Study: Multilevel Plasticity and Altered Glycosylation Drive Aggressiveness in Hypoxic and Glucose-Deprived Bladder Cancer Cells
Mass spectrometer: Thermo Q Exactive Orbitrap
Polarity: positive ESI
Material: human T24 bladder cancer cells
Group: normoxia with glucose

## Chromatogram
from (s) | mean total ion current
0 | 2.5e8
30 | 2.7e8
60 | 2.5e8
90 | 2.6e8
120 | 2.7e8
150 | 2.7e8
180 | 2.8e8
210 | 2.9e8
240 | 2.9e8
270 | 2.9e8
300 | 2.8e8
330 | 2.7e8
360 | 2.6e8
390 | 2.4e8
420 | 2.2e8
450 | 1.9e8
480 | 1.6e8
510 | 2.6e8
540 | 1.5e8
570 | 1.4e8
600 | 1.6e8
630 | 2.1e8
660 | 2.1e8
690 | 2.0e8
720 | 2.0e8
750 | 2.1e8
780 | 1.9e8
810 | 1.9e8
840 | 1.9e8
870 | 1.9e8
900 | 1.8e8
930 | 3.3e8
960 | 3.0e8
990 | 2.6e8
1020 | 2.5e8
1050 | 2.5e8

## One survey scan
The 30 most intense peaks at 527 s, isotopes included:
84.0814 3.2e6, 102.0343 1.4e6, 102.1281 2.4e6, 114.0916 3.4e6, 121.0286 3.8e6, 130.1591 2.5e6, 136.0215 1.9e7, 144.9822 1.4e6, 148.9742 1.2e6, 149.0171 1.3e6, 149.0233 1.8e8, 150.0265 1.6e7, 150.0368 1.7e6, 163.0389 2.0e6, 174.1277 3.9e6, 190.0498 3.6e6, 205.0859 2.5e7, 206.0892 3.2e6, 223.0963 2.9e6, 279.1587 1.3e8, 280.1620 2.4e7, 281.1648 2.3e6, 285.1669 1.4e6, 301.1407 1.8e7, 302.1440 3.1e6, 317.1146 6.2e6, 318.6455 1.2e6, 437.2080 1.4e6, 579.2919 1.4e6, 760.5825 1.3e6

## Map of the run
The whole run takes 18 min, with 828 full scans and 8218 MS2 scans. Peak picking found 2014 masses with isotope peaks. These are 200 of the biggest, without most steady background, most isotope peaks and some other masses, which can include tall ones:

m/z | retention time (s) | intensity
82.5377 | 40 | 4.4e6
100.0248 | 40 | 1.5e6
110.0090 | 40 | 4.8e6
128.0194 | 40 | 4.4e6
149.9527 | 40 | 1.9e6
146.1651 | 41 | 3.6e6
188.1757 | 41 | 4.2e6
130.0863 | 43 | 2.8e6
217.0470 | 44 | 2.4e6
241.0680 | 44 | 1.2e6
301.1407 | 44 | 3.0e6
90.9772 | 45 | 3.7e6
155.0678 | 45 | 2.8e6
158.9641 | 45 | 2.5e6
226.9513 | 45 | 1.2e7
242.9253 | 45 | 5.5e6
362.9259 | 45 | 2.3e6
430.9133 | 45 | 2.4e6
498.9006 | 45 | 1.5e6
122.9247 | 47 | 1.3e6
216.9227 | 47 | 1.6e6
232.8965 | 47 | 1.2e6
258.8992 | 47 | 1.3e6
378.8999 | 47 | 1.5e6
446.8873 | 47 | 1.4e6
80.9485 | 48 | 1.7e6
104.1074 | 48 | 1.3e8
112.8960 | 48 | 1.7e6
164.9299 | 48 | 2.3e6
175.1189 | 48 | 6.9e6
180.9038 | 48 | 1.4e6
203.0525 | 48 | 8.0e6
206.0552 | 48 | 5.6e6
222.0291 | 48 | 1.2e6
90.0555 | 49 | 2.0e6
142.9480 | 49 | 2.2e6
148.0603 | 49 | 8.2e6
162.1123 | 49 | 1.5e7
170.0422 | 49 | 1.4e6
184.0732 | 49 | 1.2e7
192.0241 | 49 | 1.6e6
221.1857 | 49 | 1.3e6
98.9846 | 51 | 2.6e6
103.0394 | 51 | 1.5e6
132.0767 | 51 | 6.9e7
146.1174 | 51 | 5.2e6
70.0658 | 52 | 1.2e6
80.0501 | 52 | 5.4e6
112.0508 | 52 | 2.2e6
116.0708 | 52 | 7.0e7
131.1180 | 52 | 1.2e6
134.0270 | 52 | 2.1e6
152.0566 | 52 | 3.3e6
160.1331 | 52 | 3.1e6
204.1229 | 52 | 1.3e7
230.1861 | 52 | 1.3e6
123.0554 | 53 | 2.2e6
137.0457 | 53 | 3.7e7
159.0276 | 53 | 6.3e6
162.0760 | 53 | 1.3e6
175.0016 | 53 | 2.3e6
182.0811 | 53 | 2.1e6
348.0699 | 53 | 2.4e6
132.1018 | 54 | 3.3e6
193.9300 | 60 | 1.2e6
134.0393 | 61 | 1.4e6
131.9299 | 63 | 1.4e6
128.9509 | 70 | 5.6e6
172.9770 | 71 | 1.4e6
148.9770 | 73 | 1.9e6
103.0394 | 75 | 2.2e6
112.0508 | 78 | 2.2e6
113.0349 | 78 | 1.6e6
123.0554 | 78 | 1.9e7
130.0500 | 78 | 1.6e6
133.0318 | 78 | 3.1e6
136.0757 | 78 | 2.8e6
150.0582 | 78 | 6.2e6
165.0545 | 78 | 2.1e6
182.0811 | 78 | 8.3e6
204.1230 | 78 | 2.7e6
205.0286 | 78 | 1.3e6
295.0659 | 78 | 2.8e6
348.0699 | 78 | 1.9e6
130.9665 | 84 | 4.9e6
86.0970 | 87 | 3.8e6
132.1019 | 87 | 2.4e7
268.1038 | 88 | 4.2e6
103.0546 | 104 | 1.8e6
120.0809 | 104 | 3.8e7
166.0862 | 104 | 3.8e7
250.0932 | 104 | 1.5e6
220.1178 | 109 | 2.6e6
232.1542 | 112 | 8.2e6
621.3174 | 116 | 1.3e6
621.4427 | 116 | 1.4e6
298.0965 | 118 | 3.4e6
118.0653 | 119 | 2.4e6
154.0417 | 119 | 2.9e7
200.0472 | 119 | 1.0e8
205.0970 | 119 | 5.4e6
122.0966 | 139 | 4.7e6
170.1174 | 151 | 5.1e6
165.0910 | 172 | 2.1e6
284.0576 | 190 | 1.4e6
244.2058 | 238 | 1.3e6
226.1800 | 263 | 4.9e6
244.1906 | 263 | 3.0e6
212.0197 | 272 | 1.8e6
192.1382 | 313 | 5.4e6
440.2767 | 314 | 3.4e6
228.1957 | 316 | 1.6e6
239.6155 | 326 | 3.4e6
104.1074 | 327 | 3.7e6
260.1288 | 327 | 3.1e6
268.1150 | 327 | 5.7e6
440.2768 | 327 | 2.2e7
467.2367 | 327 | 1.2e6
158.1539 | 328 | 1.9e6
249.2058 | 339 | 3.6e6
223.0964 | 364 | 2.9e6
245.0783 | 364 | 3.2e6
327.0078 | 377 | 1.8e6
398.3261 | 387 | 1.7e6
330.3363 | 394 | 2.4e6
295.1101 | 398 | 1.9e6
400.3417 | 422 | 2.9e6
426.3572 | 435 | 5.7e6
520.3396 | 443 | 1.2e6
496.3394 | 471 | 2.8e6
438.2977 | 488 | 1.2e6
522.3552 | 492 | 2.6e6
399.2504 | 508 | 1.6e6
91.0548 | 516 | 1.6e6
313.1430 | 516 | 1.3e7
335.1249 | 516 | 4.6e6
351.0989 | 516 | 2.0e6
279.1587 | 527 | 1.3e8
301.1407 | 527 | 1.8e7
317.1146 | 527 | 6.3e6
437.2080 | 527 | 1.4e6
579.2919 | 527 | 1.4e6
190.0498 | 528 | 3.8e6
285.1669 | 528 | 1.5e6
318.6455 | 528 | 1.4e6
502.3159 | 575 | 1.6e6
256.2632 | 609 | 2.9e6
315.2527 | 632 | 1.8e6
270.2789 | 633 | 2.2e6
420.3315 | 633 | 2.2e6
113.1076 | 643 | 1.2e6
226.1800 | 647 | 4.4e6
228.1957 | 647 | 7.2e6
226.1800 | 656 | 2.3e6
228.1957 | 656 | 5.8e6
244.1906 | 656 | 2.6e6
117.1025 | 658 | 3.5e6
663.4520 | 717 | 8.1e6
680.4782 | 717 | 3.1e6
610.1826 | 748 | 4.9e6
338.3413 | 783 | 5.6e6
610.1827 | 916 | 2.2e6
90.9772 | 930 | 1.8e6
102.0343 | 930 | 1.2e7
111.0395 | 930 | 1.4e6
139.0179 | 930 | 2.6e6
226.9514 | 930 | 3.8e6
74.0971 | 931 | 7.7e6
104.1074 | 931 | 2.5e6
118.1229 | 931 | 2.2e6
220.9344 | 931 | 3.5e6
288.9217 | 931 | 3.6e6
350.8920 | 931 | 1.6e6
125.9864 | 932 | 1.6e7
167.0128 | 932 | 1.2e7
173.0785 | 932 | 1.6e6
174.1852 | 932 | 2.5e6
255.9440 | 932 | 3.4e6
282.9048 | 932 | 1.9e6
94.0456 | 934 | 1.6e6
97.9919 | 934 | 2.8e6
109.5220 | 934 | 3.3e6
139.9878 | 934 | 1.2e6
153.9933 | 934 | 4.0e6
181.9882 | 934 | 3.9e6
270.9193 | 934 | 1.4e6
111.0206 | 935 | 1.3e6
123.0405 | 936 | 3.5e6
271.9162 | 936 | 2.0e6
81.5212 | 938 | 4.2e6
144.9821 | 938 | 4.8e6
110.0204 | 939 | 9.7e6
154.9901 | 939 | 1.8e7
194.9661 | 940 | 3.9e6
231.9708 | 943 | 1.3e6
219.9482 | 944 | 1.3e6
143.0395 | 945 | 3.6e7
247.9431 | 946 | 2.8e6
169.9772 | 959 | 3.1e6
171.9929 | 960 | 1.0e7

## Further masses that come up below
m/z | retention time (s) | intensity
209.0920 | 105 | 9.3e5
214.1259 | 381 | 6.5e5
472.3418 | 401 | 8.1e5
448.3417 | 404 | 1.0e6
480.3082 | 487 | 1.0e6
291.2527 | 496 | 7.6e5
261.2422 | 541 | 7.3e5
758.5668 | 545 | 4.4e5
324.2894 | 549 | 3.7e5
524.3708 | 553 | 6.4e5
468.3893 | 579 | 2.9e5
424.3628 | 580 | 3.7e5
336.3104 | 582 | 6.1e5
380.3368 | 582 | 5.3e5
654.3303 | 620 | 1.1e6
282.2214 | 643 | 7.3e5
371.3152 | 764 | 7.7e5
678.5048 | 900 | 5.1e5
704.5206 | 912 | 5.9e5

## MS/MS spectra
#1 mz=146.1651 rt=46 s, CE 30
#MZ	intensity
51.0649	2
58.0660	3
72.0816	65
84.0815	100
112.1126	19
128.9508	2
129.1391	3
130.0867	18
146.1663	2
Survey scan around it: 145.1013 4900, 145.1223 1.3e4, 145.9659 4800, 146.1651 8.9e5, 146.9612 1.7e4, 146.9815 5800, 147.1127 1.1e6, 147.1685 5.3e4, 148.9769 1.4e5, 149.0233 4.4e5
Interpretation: spermidine, C7H19N3, [M+H]+, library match (level 2). SMILES C(CN)CNCCCCN.
Peak formulas, by exact mass:
  146.1663 = C7H20N3+ (precursor)
  129.1391 = C7H17N2+
  72.0816 = C4H10N+ from *CCCCN
  58.0660 = C3H8N+

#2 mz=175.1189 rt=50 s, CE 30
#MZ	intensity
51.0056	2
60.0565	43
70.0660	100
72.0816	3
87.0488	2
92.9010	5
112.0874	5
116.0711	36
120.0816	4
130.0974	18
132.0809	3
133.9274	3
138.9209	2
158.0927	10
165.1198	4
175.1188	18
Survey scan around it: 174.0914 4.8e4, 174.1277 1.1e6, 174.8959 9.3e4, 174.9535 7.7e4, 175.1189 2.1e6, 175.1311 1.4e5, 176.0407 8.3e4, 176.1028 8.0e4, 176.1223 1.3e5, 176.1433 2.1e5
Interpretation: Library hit: Arginine; C6H14N4O2; [M+H]+; N=C(N)NCCCC(N)C(=O)O.
Peak formulas, by exact mass:
  175.1188 = C6H15N4O2+ (precursor)
  158.0927 = C6H12N3O2+
  130.0974 = C5H12N3O+
  116.0711 = C5H10NO2+ from *CCCC(N)C(=O)O
  112.0874 = C5H10N3+
  72.0816 = C4H10N+
  70.0660 = C4H8N+

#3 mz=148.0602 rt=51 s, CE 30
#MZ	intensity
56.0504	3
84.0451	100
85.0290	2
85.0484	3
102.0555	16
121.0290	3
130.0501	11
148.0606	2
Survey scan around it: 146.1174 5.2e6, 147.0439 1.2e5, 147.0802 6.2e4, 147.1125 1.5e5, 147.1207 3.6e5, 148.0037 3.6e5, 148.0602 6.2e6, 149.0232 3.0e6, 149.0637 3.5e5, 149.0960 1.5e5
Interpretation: [M+H]+, C5H9NO4, NC(CCC(=O)O)C(=O)O, glutamic acid [level 2].
Peak formulas, by exact mass:
  148.0606 = C5H10NO4+ (precursor)
  130.0501 = C5H8NO3+
  102.0555 = C4H8NO2+
  85.0290 = C4H5O2+
  84.0451 = C4H6NO+
  56.0504 = C3H6N+

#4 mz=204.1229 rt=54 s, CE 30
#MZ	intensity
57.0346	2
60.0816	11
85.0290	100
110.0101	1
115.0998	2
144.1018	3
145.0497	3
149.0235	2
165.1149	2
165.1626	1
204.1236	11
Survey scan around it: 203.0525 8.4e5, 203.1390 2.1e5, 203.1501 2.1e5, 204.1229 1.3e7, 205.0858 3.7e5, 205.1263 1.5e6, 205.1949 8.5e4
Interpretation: [M+H]+ of Acetylcarnitine (C9H17NO4); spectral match. CC(=O)OC(CC(=O)[O-])C[N+](C)(C)C Lipid shorthand: CAR 2:0.
Peak formulas, by exact mass:
  204.1236 = C9H18NO4+ (precursor)
  145.0497 = C6H9O4+
  144.1018 = C7H14NO2+
  85.0290 = C4H5O2+ acylcarnitine marker
  60.0816 = C3H10N+ protonated trimethylamine
  57.0346 = C3H5O+

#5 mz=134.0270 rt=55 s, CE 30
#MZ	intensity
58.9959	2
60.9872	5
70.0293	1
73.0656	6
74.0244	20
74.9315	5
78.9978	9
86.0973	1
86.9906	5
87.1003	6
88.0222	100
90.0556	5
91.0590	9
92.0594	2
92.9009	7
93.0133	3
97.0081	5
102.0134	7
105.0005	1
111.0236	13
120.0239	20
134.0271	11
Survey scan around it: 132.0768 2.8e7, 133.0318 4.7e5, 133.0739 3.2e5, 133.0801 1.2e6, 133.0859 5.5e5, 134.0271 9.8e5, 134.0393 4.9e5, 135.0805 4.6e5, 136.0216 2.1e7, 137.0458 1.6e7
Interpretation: Tentatively Thiazolidine-4-carboxylic acid, O=C(O)C1CSCN1 (C4H7NO2S, [M+H]+). The spectrum may be mixed.
Peak formulas, by exact mass:
  134.0271 = C4H8NO2S+ (precursor)
  90.0556 = C3H8NO2+
  88.0222 = C3H6NS+
  86.9906 = C3H3OS+
  74.0244 = C2H4NO2+
Possible structures for C4H7NO2S [M+H]+ (probability):
  Thiazolidine-4-carboxylic acid, O=C(O)C1CSCN1 0.65
  2-amino-4-sulfanylidenebutanoic acid, NC(CC=S)C(=O)O 0.06
  none of these 0.29

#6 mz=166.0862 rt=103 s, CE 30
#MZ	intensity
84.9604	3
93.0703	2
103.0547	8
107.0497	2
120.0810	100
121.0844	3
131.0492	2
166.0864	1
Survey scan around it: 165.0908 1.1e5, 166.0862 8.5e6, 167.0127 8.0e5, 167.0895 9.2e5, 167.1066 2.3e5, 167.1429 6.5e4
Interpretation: C9H11NO2, seen as [M+H]+. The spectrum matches Phenylalanine, NC(Cc1ccccc1)C(=O)O (MSI level 2).
Peak formulas, by exact mass:
  166.0864 = C9H12NO2+ (precursor)
  131.0492 = C9H7O+
  120.0810 = C8H10N+
  107.0497 = C7H7O+
  103.0547 = C8H7+
  93.0703 = C7H9+

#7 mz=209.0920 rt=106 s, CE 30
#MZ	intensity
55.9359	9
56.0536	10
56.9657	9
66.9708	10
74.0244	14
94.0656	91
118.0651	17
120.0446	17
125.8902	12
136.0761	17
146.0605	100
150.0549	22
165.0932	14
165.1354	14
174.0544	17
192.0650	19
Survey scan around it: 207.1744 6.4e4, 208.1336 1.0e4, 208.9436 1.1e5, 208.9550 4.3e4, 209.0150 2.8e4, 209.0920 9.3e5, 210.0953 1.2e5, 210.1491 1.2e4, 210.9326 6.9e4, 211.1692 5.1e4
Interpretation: C10H12N2O3, seen as [M+H]+; assigned to Kynurenine, Nc1ccccc1C(=O)CC(N)C(=O)O.
Peak formulas, by exact mass:
  150.0549 = C8H8NO2+
  146.0605 = C9H8NO+
  136.0761 = C8H10NO+ from *CC(=O)c1ccccc1N
  120.0446 = C7H6NO+ from *C(=O)c1ccccc1N
  118.0651 = C8H8N+
  94.0656 = C6H8N+ from *c1ccccc1N
  74.0244 = C2H4NO2+
Possible structures for C10H12N2O3 [M+H]+ (probability):
  Kynurenine, Nc1ccccc1C(=O)CC(N)C(=O)O 0.95
  none of these 0.05

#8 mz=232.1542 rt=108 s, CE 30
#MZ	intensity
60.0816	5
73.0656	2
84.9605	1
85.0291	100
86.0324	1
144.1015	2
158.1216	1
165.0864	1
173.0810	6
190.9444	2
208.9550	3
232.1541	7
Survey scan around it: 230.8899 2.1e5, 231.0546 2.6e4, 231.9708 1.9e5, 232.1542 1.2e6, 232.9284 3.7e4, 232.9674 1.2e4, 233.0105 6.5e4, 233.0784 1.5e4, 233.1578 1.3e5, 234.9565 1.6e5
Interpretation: CAR 4:0, C11H21NO4, [M+H]+; acylcarnitine by its class-specific fragments.
Peak formulas, by exact mass:
  232.1541 = C11H22NO4+ (precursor)
  173.0810 = C8H13O4+
  85.0291 = C4H5O2+
  60.0816 = C3H10N+

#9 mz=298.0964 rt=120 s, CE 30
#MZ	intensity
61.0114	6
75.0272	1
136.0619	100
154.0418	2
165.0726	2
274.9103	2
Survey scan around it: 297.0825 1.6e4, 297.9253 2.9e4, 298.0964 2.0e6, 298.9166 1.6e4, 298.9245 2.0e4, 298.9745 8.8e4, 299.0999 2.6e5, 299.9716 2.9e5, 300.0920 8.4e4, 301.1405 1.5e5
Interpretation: C11H15N5O3S, seen as [M+H]+; assigned to 5'-methylthioadenosine, CSCC1OC(n2cnc3c(N)ncnc32)C(O)C1O. Likely class: 5'-deoxyribonucleosides.
Peak formulas, by exact mass:
  136.0619 = C5H6N5+ protonated adenine
  61.0114 = C2H5S+
Possible structures for C11H15N5O3S [M+H]+ (probability):
  5'-methylthioadenosine, CSCC1OC(n2cnc3c(N)ncnc32)C(O)C1O 0.95
  none of these 0.05

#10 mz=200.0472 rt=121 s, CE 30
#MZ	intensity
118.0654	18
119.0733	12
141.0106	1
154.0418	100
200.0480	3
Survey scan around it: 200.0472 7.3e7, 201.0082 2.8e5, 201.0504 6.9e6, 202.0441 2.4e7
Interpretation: [M+H]+ of C9H10ClNO2, probably Fenclonine, NC(Cc1ccc(Cl)cc1)C(=O)O. Likely class: Carboxylic acids and derivatives.
Peak formulas, by exact mass:
  200.0480 = C9H11ClNO2+ (precursor)
  154.0418 = C8H9ClN+
  119.0733 = C8H9N+•
  118.0654 = C8H8N+
Possible structures for C9H10ClNO2 [M+H]+ (probability):
  Fenclonine, NC(Cc1ccc(Cl)cc1)C(=O)O 0.87
  none of these 0.13

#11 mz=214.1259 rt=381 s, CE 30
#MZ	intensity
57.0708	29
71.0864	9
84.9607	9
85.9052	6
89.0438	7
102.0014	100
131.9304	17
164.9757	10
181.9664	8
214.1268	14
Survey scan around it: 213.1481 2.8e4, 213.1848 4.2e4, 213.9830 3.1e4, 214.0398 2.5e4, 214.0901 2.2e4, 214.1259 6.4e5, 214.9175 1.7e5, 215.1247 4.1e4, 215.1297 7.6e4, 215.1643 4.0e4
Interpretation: C11H19NOS, seen as [M+H]+; assigned to Octhilinone, CCCCCCCCn1sccc1=O.
Peak formulas, by exact mass:
  214.1268 = C11H20NOS+ (precursor)
  102.0014 = C3H4NOS+
  71.0864 = C5H11+ from *CCCCC
  57.0708 = C4H9+ from *CCCC
Possible structures for C11H19NOS [M+H]+ (probability):
  Octhilinone, CCCCCCCCn1sccc1=O 0.93
  none of these 0.07

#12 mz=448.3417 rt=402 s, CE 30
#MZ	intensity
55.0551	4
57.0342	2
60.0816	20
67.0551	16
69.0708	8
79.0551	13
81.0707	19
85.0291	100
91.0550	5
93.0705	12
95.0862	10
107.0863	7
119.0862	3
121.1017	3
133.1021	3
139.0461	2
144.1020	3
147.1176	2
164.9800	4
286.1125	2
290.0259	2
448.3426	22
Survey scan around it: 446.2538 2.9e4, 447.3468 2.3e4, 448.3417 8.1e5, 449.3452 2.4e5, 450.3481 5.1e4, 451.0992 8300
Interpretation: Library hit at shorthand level: CAR 20:4 | C27H45NO4 | [M+H]+.
Peak formulas, by exact mass:
  448.3426 = C27H46NO4+ (precursor)
  144.1020 = C7H14NO2+
  133.1021 = C10H13+
  121.1017 = C9H13+
  119.0862 = C9H11+
  107.0863 = C8H11+
  95.0862 = C7H11+
  93.0705 = C7H9+
  91.0550 = C7H7+
  85.0291 = C4H5O2+
  81.0707 = C6H9+
  79.0551 = C6H7+
  69.0708 = C5H9+
  67.0551 = C5H7+
  60.0816 = C3H10N+
  57.0342 = C3H5O+
  55.0551 = C4H7+

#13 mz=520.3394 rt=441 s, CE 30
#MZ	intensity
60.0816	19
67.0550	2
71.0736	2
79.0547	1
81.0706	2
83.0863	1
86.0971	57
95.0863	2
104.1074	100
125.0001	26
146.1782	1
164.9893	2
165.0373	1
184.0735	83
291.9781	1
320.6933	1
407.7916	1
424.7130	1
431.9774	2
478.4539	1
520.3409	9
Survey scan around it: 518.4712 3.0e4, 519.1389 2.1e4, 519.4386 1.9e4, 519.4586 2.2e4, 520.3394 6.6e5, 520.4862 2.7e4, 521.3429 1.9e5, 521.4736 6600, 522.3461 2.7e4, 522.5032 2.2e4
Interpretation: Fragments are those of a lysophosphatidylcholine. Mass fits LPC 18:2, C26H50NO7P, as [M+H]+.
Peak formulas, by exact mass:
  520.3409 = C26H51NO7P+ (precursor)
  184.0735 = C5H15NO4P+
  125.0001 = C2H6O4P+
  104.1074 = C5H14NO+
  86.0971 = C5H12N+
  60.0816 = C3H10N+

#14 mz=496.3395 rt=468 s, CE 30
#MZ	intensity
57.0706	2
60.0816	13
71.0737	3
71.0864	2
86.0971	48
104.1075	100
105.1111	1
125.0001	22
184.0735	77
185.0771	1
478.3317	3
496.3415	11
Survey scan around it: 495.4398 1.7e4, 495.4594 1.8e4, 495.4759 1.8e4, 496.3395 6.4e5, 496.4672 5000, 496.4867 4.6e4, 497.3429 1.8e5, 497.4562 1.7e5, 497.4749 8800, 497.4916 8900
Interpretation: lysophosphatidylcholine; LPC 16:0; C24H50NO7P; [M+H]+.
Peak formulas, by exact mass:
  496.3415 = C24H51NO7P+ (precursor)
  184.0735 = C5H15NO4P+
  125.0001 = C2H6O4P+
  104.1075 = C5H14NO+
  86.0971 = C5H12N+
  60.0816 = C3H10N+

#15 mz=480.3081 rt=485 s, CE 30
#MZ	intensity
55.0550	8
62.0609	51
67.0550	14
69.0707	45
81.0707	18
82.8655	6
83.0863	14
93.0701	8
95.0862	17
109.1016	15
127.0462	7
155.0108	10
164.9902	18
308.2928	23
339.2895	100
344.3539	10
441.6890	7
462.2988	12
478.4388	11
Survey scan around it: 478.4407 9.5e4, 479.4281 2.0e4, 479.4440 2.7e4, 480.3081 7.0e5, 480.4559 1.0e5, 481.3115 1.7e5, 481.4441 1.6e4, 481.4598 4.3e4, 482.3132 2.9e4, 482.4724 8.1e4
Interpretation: Fragments are those of a lysophosphatidylethanolamine. Mass fits LPE 18:1, C23H46NO7P, as [M+H]+. Double-bond position and branching are not determined.
Peak formulas, by exact mass:
  462.2988 = C23H45NO6P+
  344.3539 = C21H46NO2+
  339.2895 = C21H39O3+
  155.0108 = C3H8O5P+
  109.1016 = C8H13+
  95.0862 = C7H11+
  93.0701 = C7H9+
  83.0863 = C6H11+
  81.0707 = C6H9+
  69.0707 = C5H9+
  67.0550 = C5H7+
  62.0609 = C2H8NO+
  55.0550 = C4H7+

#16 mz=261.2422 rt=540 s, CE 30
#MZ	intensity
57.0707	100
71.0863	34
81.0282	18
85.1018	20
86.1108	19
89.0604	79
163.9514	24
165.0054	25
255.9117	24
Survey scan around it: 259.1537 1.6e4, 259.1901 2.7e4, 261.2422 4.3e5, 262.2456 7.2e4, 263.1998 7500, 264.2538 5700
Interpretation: Likely 2-(2-undecoxyethoxy)ethanol, CCCCCCCCCCCOCCOCCO or a close isomer (C15H32O3, [M+H]+). Likely class: Organooxygen compounds.
Peak formulas, by exact mass:
  85.1018 = C6H13+
  71.0863 = C5H11+
  57.0707 = C4H9+

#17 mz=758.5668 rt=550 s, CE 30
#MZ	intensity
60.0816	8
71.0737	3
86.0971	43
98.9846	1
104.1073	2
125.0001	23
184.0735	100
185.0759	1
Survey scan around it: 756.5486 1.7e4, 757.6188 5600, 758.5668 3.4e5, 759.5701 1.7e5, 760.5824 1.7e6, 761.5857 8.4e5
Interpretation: Lipid: PC 34:2 (C42H80NO8P, [M+H]+).
Peak formulas, by exact mass:
  184.0735 = C5H15NO4P+
  125.0001 = C2H6O4P+
  86.0971 = C5H12N+
  60.0816 = C3H10N+

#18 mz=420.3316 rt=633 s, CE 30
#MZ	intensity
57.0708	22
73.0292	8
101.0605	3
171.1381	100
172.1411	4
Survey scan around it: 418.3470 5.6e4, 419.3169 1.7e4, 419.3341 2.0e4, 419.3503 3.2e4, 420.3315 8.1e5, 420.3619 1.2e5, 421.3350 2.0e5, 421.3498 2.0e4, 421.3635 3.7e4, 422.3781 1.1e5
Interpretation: [M+NH4]+ of C22H42O6, probably Triethylene glycol bis(2-ethylhexanoate), CCCCC(CC)C(=O)OCCOCCOCCOC(=O)C(CC)CCCC.
Peak formulas, by exact mass:
  171.1381 = C10H19O2+ from *CCOC(=O)C(CC)CCCC
  73.0292 = C3H5O2+
  57.0708 = C4H9+ from *CCCC
Possible structures for C22H42O6 [M+NH4]+ (probability):
  Triethylene glycol bis(2-ethylhexanoate), CCCCC(CC)C(=O)OCCOCCOCCOC(=O)C(CC)CCCC 0.86
  none of these 0.14

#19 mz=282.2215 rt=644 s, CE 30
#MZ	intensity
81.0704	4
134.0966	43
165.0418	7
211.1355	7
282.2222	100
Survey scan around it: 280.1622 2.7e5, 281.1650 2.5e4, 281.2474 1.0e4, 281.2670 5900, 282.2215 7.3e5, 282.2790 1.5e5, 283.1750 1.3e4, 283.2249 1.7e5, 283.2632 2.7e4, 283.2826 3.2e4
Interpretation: Tentatively DBDPA, CC(C)(C)c1ccc(Nc2ccc(C(C)(C)C)cc2)cc1 (C20H27N, [M+H]+).
Peak formulas, by exact mass:
  282.2222 = C20H28N+ (precursor)
  211.1355 = C15H17N+•
  134.0966 = C9H12N+
  81.0704 = C6H9+
Possible structures for C20H27N [M+H]+ (probability):
  DBDPA, CC(C)(C)c1ccc(Nc2ccc(C(C)(C)C)cc2)cc1 0.58
  none of these 0.42

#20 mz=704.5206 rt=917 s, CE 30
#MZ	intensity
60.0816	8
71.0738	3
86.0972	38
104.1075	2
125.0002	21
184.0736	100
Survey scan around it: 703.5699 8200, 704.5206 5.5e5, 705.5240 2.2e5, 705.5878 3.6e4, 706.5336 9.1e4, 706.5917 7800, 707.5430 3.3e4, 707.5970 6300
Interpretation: Lipid: PC 30:1 (C38H74NO8P, [M+H]+).
Peak formulas, by exact mass:
  184.0736 = C5H15NO4P+
  125.0002 = C2H6O4P+
  86.0972 = C5H12N+
  60.0816 = C3H10N+

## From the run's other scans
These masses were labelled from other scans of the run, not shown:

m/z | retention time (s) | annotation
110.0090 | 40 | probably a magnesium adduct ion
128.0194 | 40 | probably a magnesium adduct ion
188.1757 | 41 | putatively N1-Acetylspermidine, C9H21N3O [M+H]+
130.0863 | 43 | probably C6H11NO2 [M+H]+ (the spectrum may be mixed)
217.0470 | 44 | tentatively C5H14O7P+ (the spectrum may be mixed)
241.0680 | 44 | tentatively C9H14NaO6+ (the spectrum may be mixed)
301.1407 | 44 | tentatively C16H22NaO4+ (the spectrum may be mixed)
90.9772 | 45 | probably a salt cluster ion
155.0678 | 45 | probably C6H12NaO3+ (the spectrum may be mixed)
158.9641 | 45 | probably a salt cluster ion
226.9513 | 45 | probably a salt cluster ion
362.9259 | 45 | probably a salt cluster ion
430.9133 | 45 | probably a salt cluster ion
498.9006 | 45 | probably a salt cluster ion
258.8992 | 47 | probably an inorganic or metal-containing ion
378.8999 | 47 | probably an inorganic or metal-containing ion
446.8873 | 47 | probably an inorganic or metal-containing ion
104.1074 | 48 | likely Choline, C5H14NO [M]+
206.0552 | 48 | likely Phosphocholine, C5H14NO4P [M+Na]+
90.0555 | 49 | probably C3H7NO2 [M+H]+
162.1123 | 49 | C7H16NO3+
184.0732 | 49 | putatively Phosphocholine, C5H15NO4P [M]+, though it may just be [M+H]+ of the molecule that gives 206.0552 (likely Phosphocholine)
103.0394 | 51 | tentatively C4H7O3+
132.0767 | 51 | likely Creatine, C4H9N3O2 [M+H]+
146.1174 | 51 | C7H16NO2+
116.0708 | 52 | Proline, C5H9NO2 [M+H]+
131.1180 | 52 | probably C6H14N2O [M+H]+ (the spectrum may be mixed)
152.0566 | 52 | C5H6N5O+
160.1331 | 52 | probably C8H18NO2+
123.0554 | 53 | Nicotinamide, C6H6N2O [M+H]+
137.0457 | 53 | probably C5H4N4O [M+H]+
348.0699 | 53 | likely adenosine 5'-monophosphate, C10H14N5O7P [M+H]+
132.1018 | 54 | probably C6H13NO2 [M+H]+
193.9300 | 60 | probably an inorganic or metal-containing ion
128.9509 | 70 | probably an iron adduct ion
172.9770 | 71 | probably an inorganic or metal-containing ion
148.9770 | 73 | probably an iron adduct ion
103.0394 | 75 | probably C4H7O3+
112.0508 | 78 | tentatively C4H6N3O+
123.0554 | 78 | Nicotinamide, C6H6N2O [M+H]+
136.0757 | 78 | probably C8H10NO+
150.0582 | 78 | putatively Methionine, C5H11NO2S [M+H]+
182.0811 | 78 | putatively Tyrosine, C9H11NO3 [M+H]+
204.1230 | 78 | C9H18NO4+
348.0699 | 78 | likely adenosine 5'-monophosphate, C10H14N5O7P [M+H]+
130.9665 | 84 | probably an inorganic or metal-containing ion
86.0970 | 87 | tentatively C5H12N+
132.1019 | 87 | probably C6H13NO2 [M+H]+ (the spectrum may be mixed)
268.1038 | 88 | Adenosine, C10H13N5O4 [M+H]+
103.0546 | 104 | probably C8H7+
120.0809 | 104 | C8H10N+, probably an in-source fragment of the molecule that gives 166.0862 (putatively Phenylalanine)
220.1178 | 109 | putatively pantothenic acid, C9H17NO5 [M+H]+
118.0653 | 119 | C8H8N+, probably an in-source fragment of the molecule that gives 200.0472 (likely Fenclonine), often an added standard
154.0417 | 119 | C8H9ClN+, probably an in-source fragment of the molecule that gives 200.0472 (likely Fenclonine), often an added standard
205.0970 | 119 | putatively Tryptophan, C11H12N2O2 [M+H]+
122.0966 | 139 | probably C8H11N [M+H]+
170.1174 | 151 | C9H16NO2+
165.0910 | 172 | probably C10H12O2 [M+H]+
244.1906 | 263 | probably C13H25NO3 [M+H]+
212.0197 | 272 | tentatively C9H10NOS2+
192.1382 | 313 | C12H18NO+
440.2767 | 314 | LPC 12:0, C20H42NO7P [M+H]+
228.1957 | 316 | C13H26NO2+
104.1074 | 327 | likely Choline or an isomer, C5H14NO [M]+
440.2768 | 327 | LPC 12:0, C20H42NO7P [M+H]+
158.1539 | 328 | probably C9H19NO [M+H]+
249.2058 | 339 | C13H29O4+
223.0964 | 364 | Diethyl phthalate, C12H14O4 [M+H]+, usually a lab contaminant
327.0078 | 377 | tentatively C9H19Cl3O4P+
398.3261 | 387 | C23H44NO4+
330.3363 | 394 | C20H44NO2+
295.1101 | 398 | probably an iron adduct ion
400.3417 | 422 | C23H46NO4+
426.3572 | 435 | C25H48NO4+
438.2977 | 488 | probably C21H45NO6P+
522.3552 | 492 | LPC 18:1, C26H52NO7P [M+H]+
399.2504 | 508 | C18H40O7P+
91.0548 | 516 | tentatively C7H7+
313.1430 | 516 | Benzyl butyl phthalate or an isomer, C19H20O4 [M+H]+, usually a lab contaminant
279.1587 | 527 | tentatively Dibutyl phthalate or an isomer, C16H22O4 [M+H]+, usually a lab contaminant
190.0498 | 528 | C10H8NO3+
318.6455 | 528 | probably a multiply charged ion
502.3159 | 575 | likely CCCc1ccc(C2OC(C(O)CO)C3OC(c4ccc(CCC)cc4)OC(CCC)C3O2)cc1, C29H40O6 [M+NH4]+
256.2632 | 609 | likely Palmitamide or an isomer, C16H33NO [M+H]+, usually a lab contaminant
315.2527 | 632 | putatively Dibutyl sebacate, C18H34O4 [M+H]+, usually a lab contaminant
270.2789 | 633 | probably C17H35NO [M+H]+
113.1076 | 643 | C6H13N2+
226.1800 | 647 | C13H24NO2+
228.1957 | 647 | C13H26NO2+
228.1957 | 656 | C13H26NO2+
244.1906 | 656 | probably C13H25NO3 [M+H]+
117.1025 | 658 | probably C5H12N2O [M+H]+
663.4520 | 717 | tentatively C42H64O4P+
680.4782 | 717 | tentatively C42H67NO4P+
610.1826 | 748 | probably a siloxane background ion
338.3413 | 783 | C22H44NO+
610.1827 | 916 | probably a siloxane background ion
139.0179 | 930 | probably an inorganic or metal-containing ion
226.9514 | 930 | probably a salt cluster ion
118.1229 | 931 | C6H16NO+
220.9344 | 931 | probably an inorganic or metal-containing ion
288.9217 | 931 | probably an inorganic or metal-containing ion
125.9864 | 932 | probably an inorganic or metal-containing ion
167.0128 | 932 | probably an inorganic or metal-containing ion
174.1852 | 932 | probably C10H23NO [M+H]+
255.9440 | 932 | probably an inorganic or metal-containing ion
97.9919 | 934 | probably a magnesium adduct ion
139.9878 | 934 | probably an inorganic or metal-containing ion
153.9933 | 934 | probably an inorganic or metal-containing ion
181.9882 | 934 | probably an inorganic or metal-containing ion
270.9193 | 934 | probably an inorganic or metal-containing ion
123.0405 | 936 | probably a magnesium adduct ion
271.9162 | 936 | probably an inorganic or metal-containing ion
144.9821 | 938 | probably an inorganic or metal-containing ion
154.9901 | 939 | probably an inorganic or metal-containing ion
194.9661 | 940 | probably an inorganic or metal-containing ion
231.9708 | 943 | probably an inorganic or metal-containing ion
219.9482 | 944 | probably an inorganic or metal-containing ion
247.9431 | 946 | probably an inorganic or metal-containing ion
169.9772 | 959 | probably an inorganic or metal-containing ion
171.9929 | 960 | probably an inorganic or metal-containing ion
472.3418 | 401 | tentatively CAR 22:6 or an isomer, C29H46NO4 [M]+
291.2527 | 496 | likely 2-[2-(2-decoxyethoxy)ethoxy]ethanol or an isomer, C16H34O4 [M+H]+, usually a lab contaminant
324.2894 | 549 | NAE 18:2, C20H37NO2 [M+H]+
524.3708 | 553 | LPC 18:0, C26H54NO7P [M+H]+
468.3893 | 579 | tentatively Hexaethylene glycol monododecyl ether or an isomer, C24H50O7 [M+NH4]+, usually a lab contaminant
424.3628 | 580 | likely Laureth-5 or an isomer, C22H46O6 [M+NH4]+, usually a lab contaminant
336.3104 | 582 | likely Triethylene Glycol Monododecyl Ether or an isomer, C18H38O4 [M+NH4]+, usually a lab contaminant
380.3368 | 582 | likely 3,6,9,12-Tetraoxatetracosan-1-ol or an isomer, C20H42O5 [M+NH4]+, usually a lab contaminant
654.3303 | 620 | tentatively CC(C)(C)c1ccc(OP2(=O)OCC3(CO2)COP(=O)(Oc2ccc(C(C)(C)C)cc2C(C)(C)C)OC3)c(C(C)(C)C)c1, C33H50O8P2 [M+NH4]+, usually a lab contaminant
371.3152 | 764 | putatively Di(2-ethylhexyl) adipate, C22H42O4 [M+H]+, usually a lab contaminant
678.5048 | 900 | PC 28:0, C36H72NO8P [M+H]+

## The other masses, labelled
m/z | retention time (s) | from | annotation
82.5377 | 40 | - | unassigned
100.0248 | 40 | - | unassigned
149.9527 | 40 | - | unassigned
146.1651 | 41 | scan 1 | putatively spermidine, C7H19N3 [M+H]+
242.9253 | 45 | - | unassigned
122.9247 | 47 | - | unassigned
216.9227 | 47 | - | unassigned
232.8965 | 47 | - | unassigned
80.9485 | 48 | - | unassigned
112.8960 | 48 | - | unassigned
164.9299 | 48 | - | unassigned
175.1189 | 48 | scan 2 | putatively Arginine, C6H14N4O2 [M+H]+
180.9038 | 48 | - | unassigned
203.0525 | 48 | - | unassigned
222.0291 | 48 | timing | probably [M+K]+ of the molecule that gives 206.0552 (likely Phosphocholine)
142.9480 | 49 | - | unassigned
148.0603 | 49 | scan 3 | putatively glutamic acid, C5H9NO4 [M+H]+
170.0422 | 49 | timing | probably [M+Na]+ of the molecule that gives 148.0603 (putatively glutamic acid)
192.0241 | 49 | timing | probably [M+2Na-H]+ of the molecule that gives 148.0603 (putatively glutamic acid)
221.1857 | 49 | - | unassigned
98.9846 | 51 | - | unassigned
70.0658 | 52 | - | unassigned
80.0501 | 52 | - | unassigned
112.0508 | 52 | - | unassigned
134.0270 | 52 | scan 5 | tentatively Thiazolidine-4-carboxylic acid, C4H7NO2S [M+H]+ (the spectrum may be mixed)
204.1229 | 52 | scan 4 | putatively Acetylcarnitine, C9H17NO4 [M+H]+
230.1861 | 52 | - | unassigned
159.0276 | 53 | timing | probably [M+Na]+ of the molecule that gives 137.0457 (C5H4N4O)
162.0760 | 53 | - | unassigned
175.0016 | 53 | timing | probably [M+K]+ of the molecule that gives 137.0457 (C5H4N4O)
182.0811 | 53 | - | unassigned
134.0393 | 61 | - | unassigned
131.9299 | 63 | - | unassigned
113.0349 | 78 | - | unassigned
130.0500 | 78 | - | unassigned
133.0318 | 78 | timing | probably [M+H-NH3]+ of the molecule that gives 150.0582 (putatively Methionine)
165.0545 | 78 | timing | probably [M+H-NH3]+ of the molecule that gives 182.0811 (putatively Tyrosine)
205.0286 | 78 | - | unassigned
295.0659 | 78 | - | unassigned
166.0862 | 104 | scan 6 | putatively Phenylalanine, C9H11NO2 [M+H]+
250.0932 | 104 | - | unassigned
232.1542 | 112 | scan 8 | CAR 4:0, C11H21NO4 [M+H]+
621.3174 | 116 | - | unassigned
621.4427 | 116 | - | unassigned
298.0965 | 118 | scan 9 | 5'-methylthioadenosine, C11H15N5O3S [M+H]+
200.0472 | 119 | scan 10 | likely Fenclonine, C9H10ClNO2 [M+H]+, often an added standard
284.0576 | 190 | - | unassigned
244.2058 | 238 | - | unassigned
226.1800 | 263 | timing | probably [M+H-H2O]+ of the molecule that gives 244.1906 (C13H25NO3)
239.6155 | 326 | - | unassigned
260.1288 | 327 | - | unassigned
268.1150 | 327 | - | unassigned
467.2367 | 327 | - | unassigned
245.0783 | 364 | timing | probably [M+Na]+ of the molecule that gives 223.0964 (Diethyl phthalate), usually a lab contaminant
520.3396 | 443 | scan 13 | LPC 18:2, C26H50NO7P [M+H]+
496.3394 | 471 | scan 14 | LPC 16:0, C24H50NO7P [M+H]+
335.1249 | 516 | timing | probably [M+Na]+ of the molecule that gives 313.1430 (Benzyl butyl phthalate or an isomer), usually a lab contaminant
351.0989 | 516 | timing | probably [M+K]+ of the molecule that gives 313.1430 (Benzyl butyl phthalate or an isomer), usually a lab contaminant
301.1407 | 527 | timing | probably [M+Na]+ of the molecule that gives 279.1587 (tentatively Dibutyl phthalate or an isomer), usually a lab contaminant
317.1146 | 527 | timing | probably [M+K]+ of the molecule that gives 279.1587 (tentatively Dibutyl phthalate or an isomer), usually a lab contaminant
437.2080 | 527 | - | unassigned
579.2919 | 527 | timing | probably [2M+Na]+ of the molecule that gives 279.1587 (tentatively Dibutyl phthalate or an isomer), usually a lab contaminant
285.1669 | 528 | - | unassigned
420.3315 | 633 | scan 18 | likely Triethylene glycol bis(2-ethylhexanoate), C22H42O6 [M+NH4]+, usually a lab contaminant
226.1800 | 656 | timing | probably [M+H-H2O]+ of the molecule that gives 244.1906 (C13H25NO3)
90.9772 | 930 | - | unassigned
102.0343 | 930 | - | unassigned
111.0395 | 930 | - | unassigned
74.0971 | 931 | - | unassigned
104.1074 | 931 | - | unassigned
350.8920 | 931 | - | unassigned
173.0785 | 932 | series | likely a PEG-type polymer or detergent, one of a series 44.026 Da apart in neutral mass
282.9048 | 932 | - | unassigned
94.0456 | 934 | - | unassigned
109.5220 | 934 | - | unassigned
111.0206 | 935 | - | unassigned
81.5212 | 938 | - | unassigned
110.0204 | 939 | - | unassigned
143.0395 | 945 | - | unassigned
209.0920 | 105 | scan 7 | Kynurenine, C10H12N2O3 [M+H]+
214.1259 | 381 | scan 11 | Octhilinone, C11H19NOS [M+H]+, usually a lab contaminant
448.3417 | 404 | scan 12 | putatively CAR 20:4, C27H45NO4 [M+H]+
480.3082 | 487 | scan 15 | LPE 18:1, C23H46NO7P [M+H]+
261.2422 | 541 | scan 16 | likely 2-(2-undecoxyethoxy)ethanol or an isomer, C15H32O3 [M+H]+, usually a lab contaminant
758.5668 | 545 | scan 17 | PC 34:2, C42H80NO8P [M+H]+
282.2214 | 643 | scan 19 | tentatively DBDPA, C20H27N [M+H]+, usually a lab contaminant
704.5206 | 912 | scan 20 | PC 30:1, C38H74NO8P [M+H]+

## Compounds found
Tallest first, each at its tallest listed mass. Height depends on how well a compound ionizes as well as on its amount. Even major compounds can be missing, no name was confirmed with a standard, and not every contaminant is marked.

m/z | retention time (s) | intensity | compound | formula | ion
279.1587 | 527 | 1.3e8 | tentatively Dibutyl phthalate or an isomer, usually a lab contaminant | C16H22O4 | [M+H]+
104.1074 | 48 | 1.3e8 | likely Choline | C5H14NO | [M]+
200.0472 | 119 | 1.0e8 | likely Fenclonine, often an added standard | C9H10ClNO2 | [M+H]+
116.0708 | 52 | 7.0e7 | Proline | C5H9NO2 | [M+H]+
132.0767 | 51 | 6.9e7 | likely Creatine | C4H9N3O2 | [M+H]+
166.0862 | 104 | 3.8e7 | putatively Phenylalanine | C9H11NO2 | [M+H]+
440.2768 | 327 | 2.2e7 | LPC 12:0 | C20H42NO7P | [M+H]+
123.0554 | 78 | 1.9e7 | Nicotinamide | C6H6N2O | [M+H]+
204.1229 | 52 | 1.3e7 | putatively Acetylcarnitine | C9H17NO4 | [M+H]+
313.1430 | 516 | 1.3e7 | Benzyl butyl phthalate or an isomer, usually a lab contaminant | C19H20O4 | [M+H]+
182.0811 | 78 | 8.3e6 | putatively Tyrosine | C9H11NO3 | [M+H]+
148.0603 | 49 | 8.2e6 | putatively glutamic acid | C5H9NO4 | [M+H]+
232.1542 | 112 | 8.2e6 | CAR 4:0 | C11H21NO4 | [M+H]+
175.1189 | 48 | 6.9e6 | putatively Arginine | C6H14N4O2 | [M+H]+
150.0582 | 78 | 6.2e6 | putatively Methionine | C5H11NO2S | [M+H]+
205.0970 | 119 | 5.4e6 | putatively Tryptophan | C11H12N2O2 | [M+H]+
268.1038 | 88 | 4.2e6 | Adenosine | C10H13N5O4 | [M+H]+
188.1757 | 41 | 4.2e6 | putatively N1-Acetylspermidine | C9H21N3O | [M+H]+
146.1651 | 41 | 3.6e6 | putatively spermidine | C7H19N3 | [M+H]+
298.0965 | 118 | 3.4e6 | 5'-methylthioadenosine | C11H15N5O3S | [M+H]+
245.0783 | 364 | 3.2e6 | Diethyl phthalate, usually a lab contaminant | C12H14O4 | probably [M+Na]+
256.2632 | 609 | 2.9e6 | likely Palmitamide or an isomer, usually a lab contaminant | C16H33NO | [M+H]+
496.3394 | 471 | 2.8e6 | LPC 16:0 | C24H50NO7P | [M+H]+
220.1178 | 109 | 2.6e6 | putatively pantothenic acid | C9H17NO5 | [M+H]+
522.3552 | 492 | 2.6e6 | LPC 18:1 | C26H52NO7P | [M+H]+
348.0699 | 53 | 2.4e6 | likely adenosine 5'-monophosphate | C10H14N5O7P | [M+H]+
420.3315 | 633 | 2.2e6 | likely Triethylene glycol bis(2-ethylhexanoate), usually a lab contaminant | C22H42O6 | [M+NH4]+
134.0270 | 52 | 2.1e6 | tentatively Thiazolidine-4-carboxylic acid (the spectrum may be mixed) | C4H7NO2S | [M+H]+
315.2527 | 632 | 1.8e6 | putatively Dibutyl sebacate, usually a lab contaminant | C18H34O4 | [M+H]+
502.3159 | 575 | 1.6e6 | likely CCCc1ccc(C2OC(C(O)CO)C3OC(c4ccc(CCC)cc4)OC(CCC)C3O2)cc1 | C29H40O6 | [M+NH4]+
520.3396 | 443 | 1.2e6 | LPC 18:2 | C26H50NO7P | [M+H]+
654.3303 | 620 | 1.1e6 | tentatively CC(C)(C)c1ccc(OP2(=O)OCC3(CO2)COP(=O)(Oc2ccc(C(C)(C)C)cc2C(C)(C)C)OC3)c(C(C)(C)C)c1, usually a lab contaminant | C33H50O8P2 | [M+NH4]+
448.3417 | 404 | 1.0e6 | putatively CAR 20:4 | C27H45NO4 | [M+H]+
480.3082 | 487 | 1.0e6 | LPE 18:1 | C23H46NO7P | [M+H]+
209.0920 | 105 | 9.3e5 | Kynurenine | C10H12N2O3 | [M+H]+
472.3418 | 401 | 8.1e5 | tentatively CAR 22:6 or an isomer | C29H46NO4 | [M]+
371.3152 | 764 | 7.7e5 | putatively Di(2-ethylhexyl) adipate, usually a lab contaminant | C22H42O4 | [M+H]+
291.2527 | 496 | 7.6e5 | likely 2-[2-(2-decoxyethoxy)ethoxy]ethanol or an isomer, usually a lab contaminant | C16H34O4 | [M+H]+
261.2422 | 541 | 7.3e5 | likely 2-(2-undecoxyethoxy)ethanol or an isomer, usually a lab contaminant | C15H32O3 | [M+H]+
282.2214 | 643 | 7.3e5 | tentatively DBDPA, usually a lab contaminant | C20H27N | [M+H]+
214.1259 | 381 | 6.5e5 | Octhilinone, usually a lab contaminant | C11H19NOS | [M+H]+
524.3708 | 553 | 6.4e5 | LPC 18:0 | C26H54NO7P | [M+H]+
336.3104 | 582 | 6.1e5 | likely Triethylene Glycol Monododecyl Ether or an isomer, usually a lab contaminant | C18H38O4 | [M+NH4]+
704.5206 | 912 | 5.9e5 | PC 30:1 | C38H74NO8P | [M+H]+
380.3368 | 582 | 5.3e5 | likely 3,6,9,12-Tetraoxatetracosan-1-ol or an isomer, usually a lab contaminant | C20H42O5 | [M+NH4]+
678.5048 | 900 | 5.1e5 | PC 28:0 | C36H72NO8P | [M+H]+
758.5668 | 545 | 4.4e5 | PC 34:2 | C42H80NO8P | [M+H]+
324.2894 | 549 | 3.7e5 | NAE 18:2 | C20H37NO2 | [M+H]+
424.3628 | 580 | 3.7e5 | likely Laureth-5 or an isomer, usually a lab contaminant | C22H46O6 | [M+NH4]+
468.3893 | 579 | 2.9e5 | tentatively Hexaethylene glycol monododecyl ether or an isomer, usually a lab contaminant | C24H50O7 | [M+NH4]+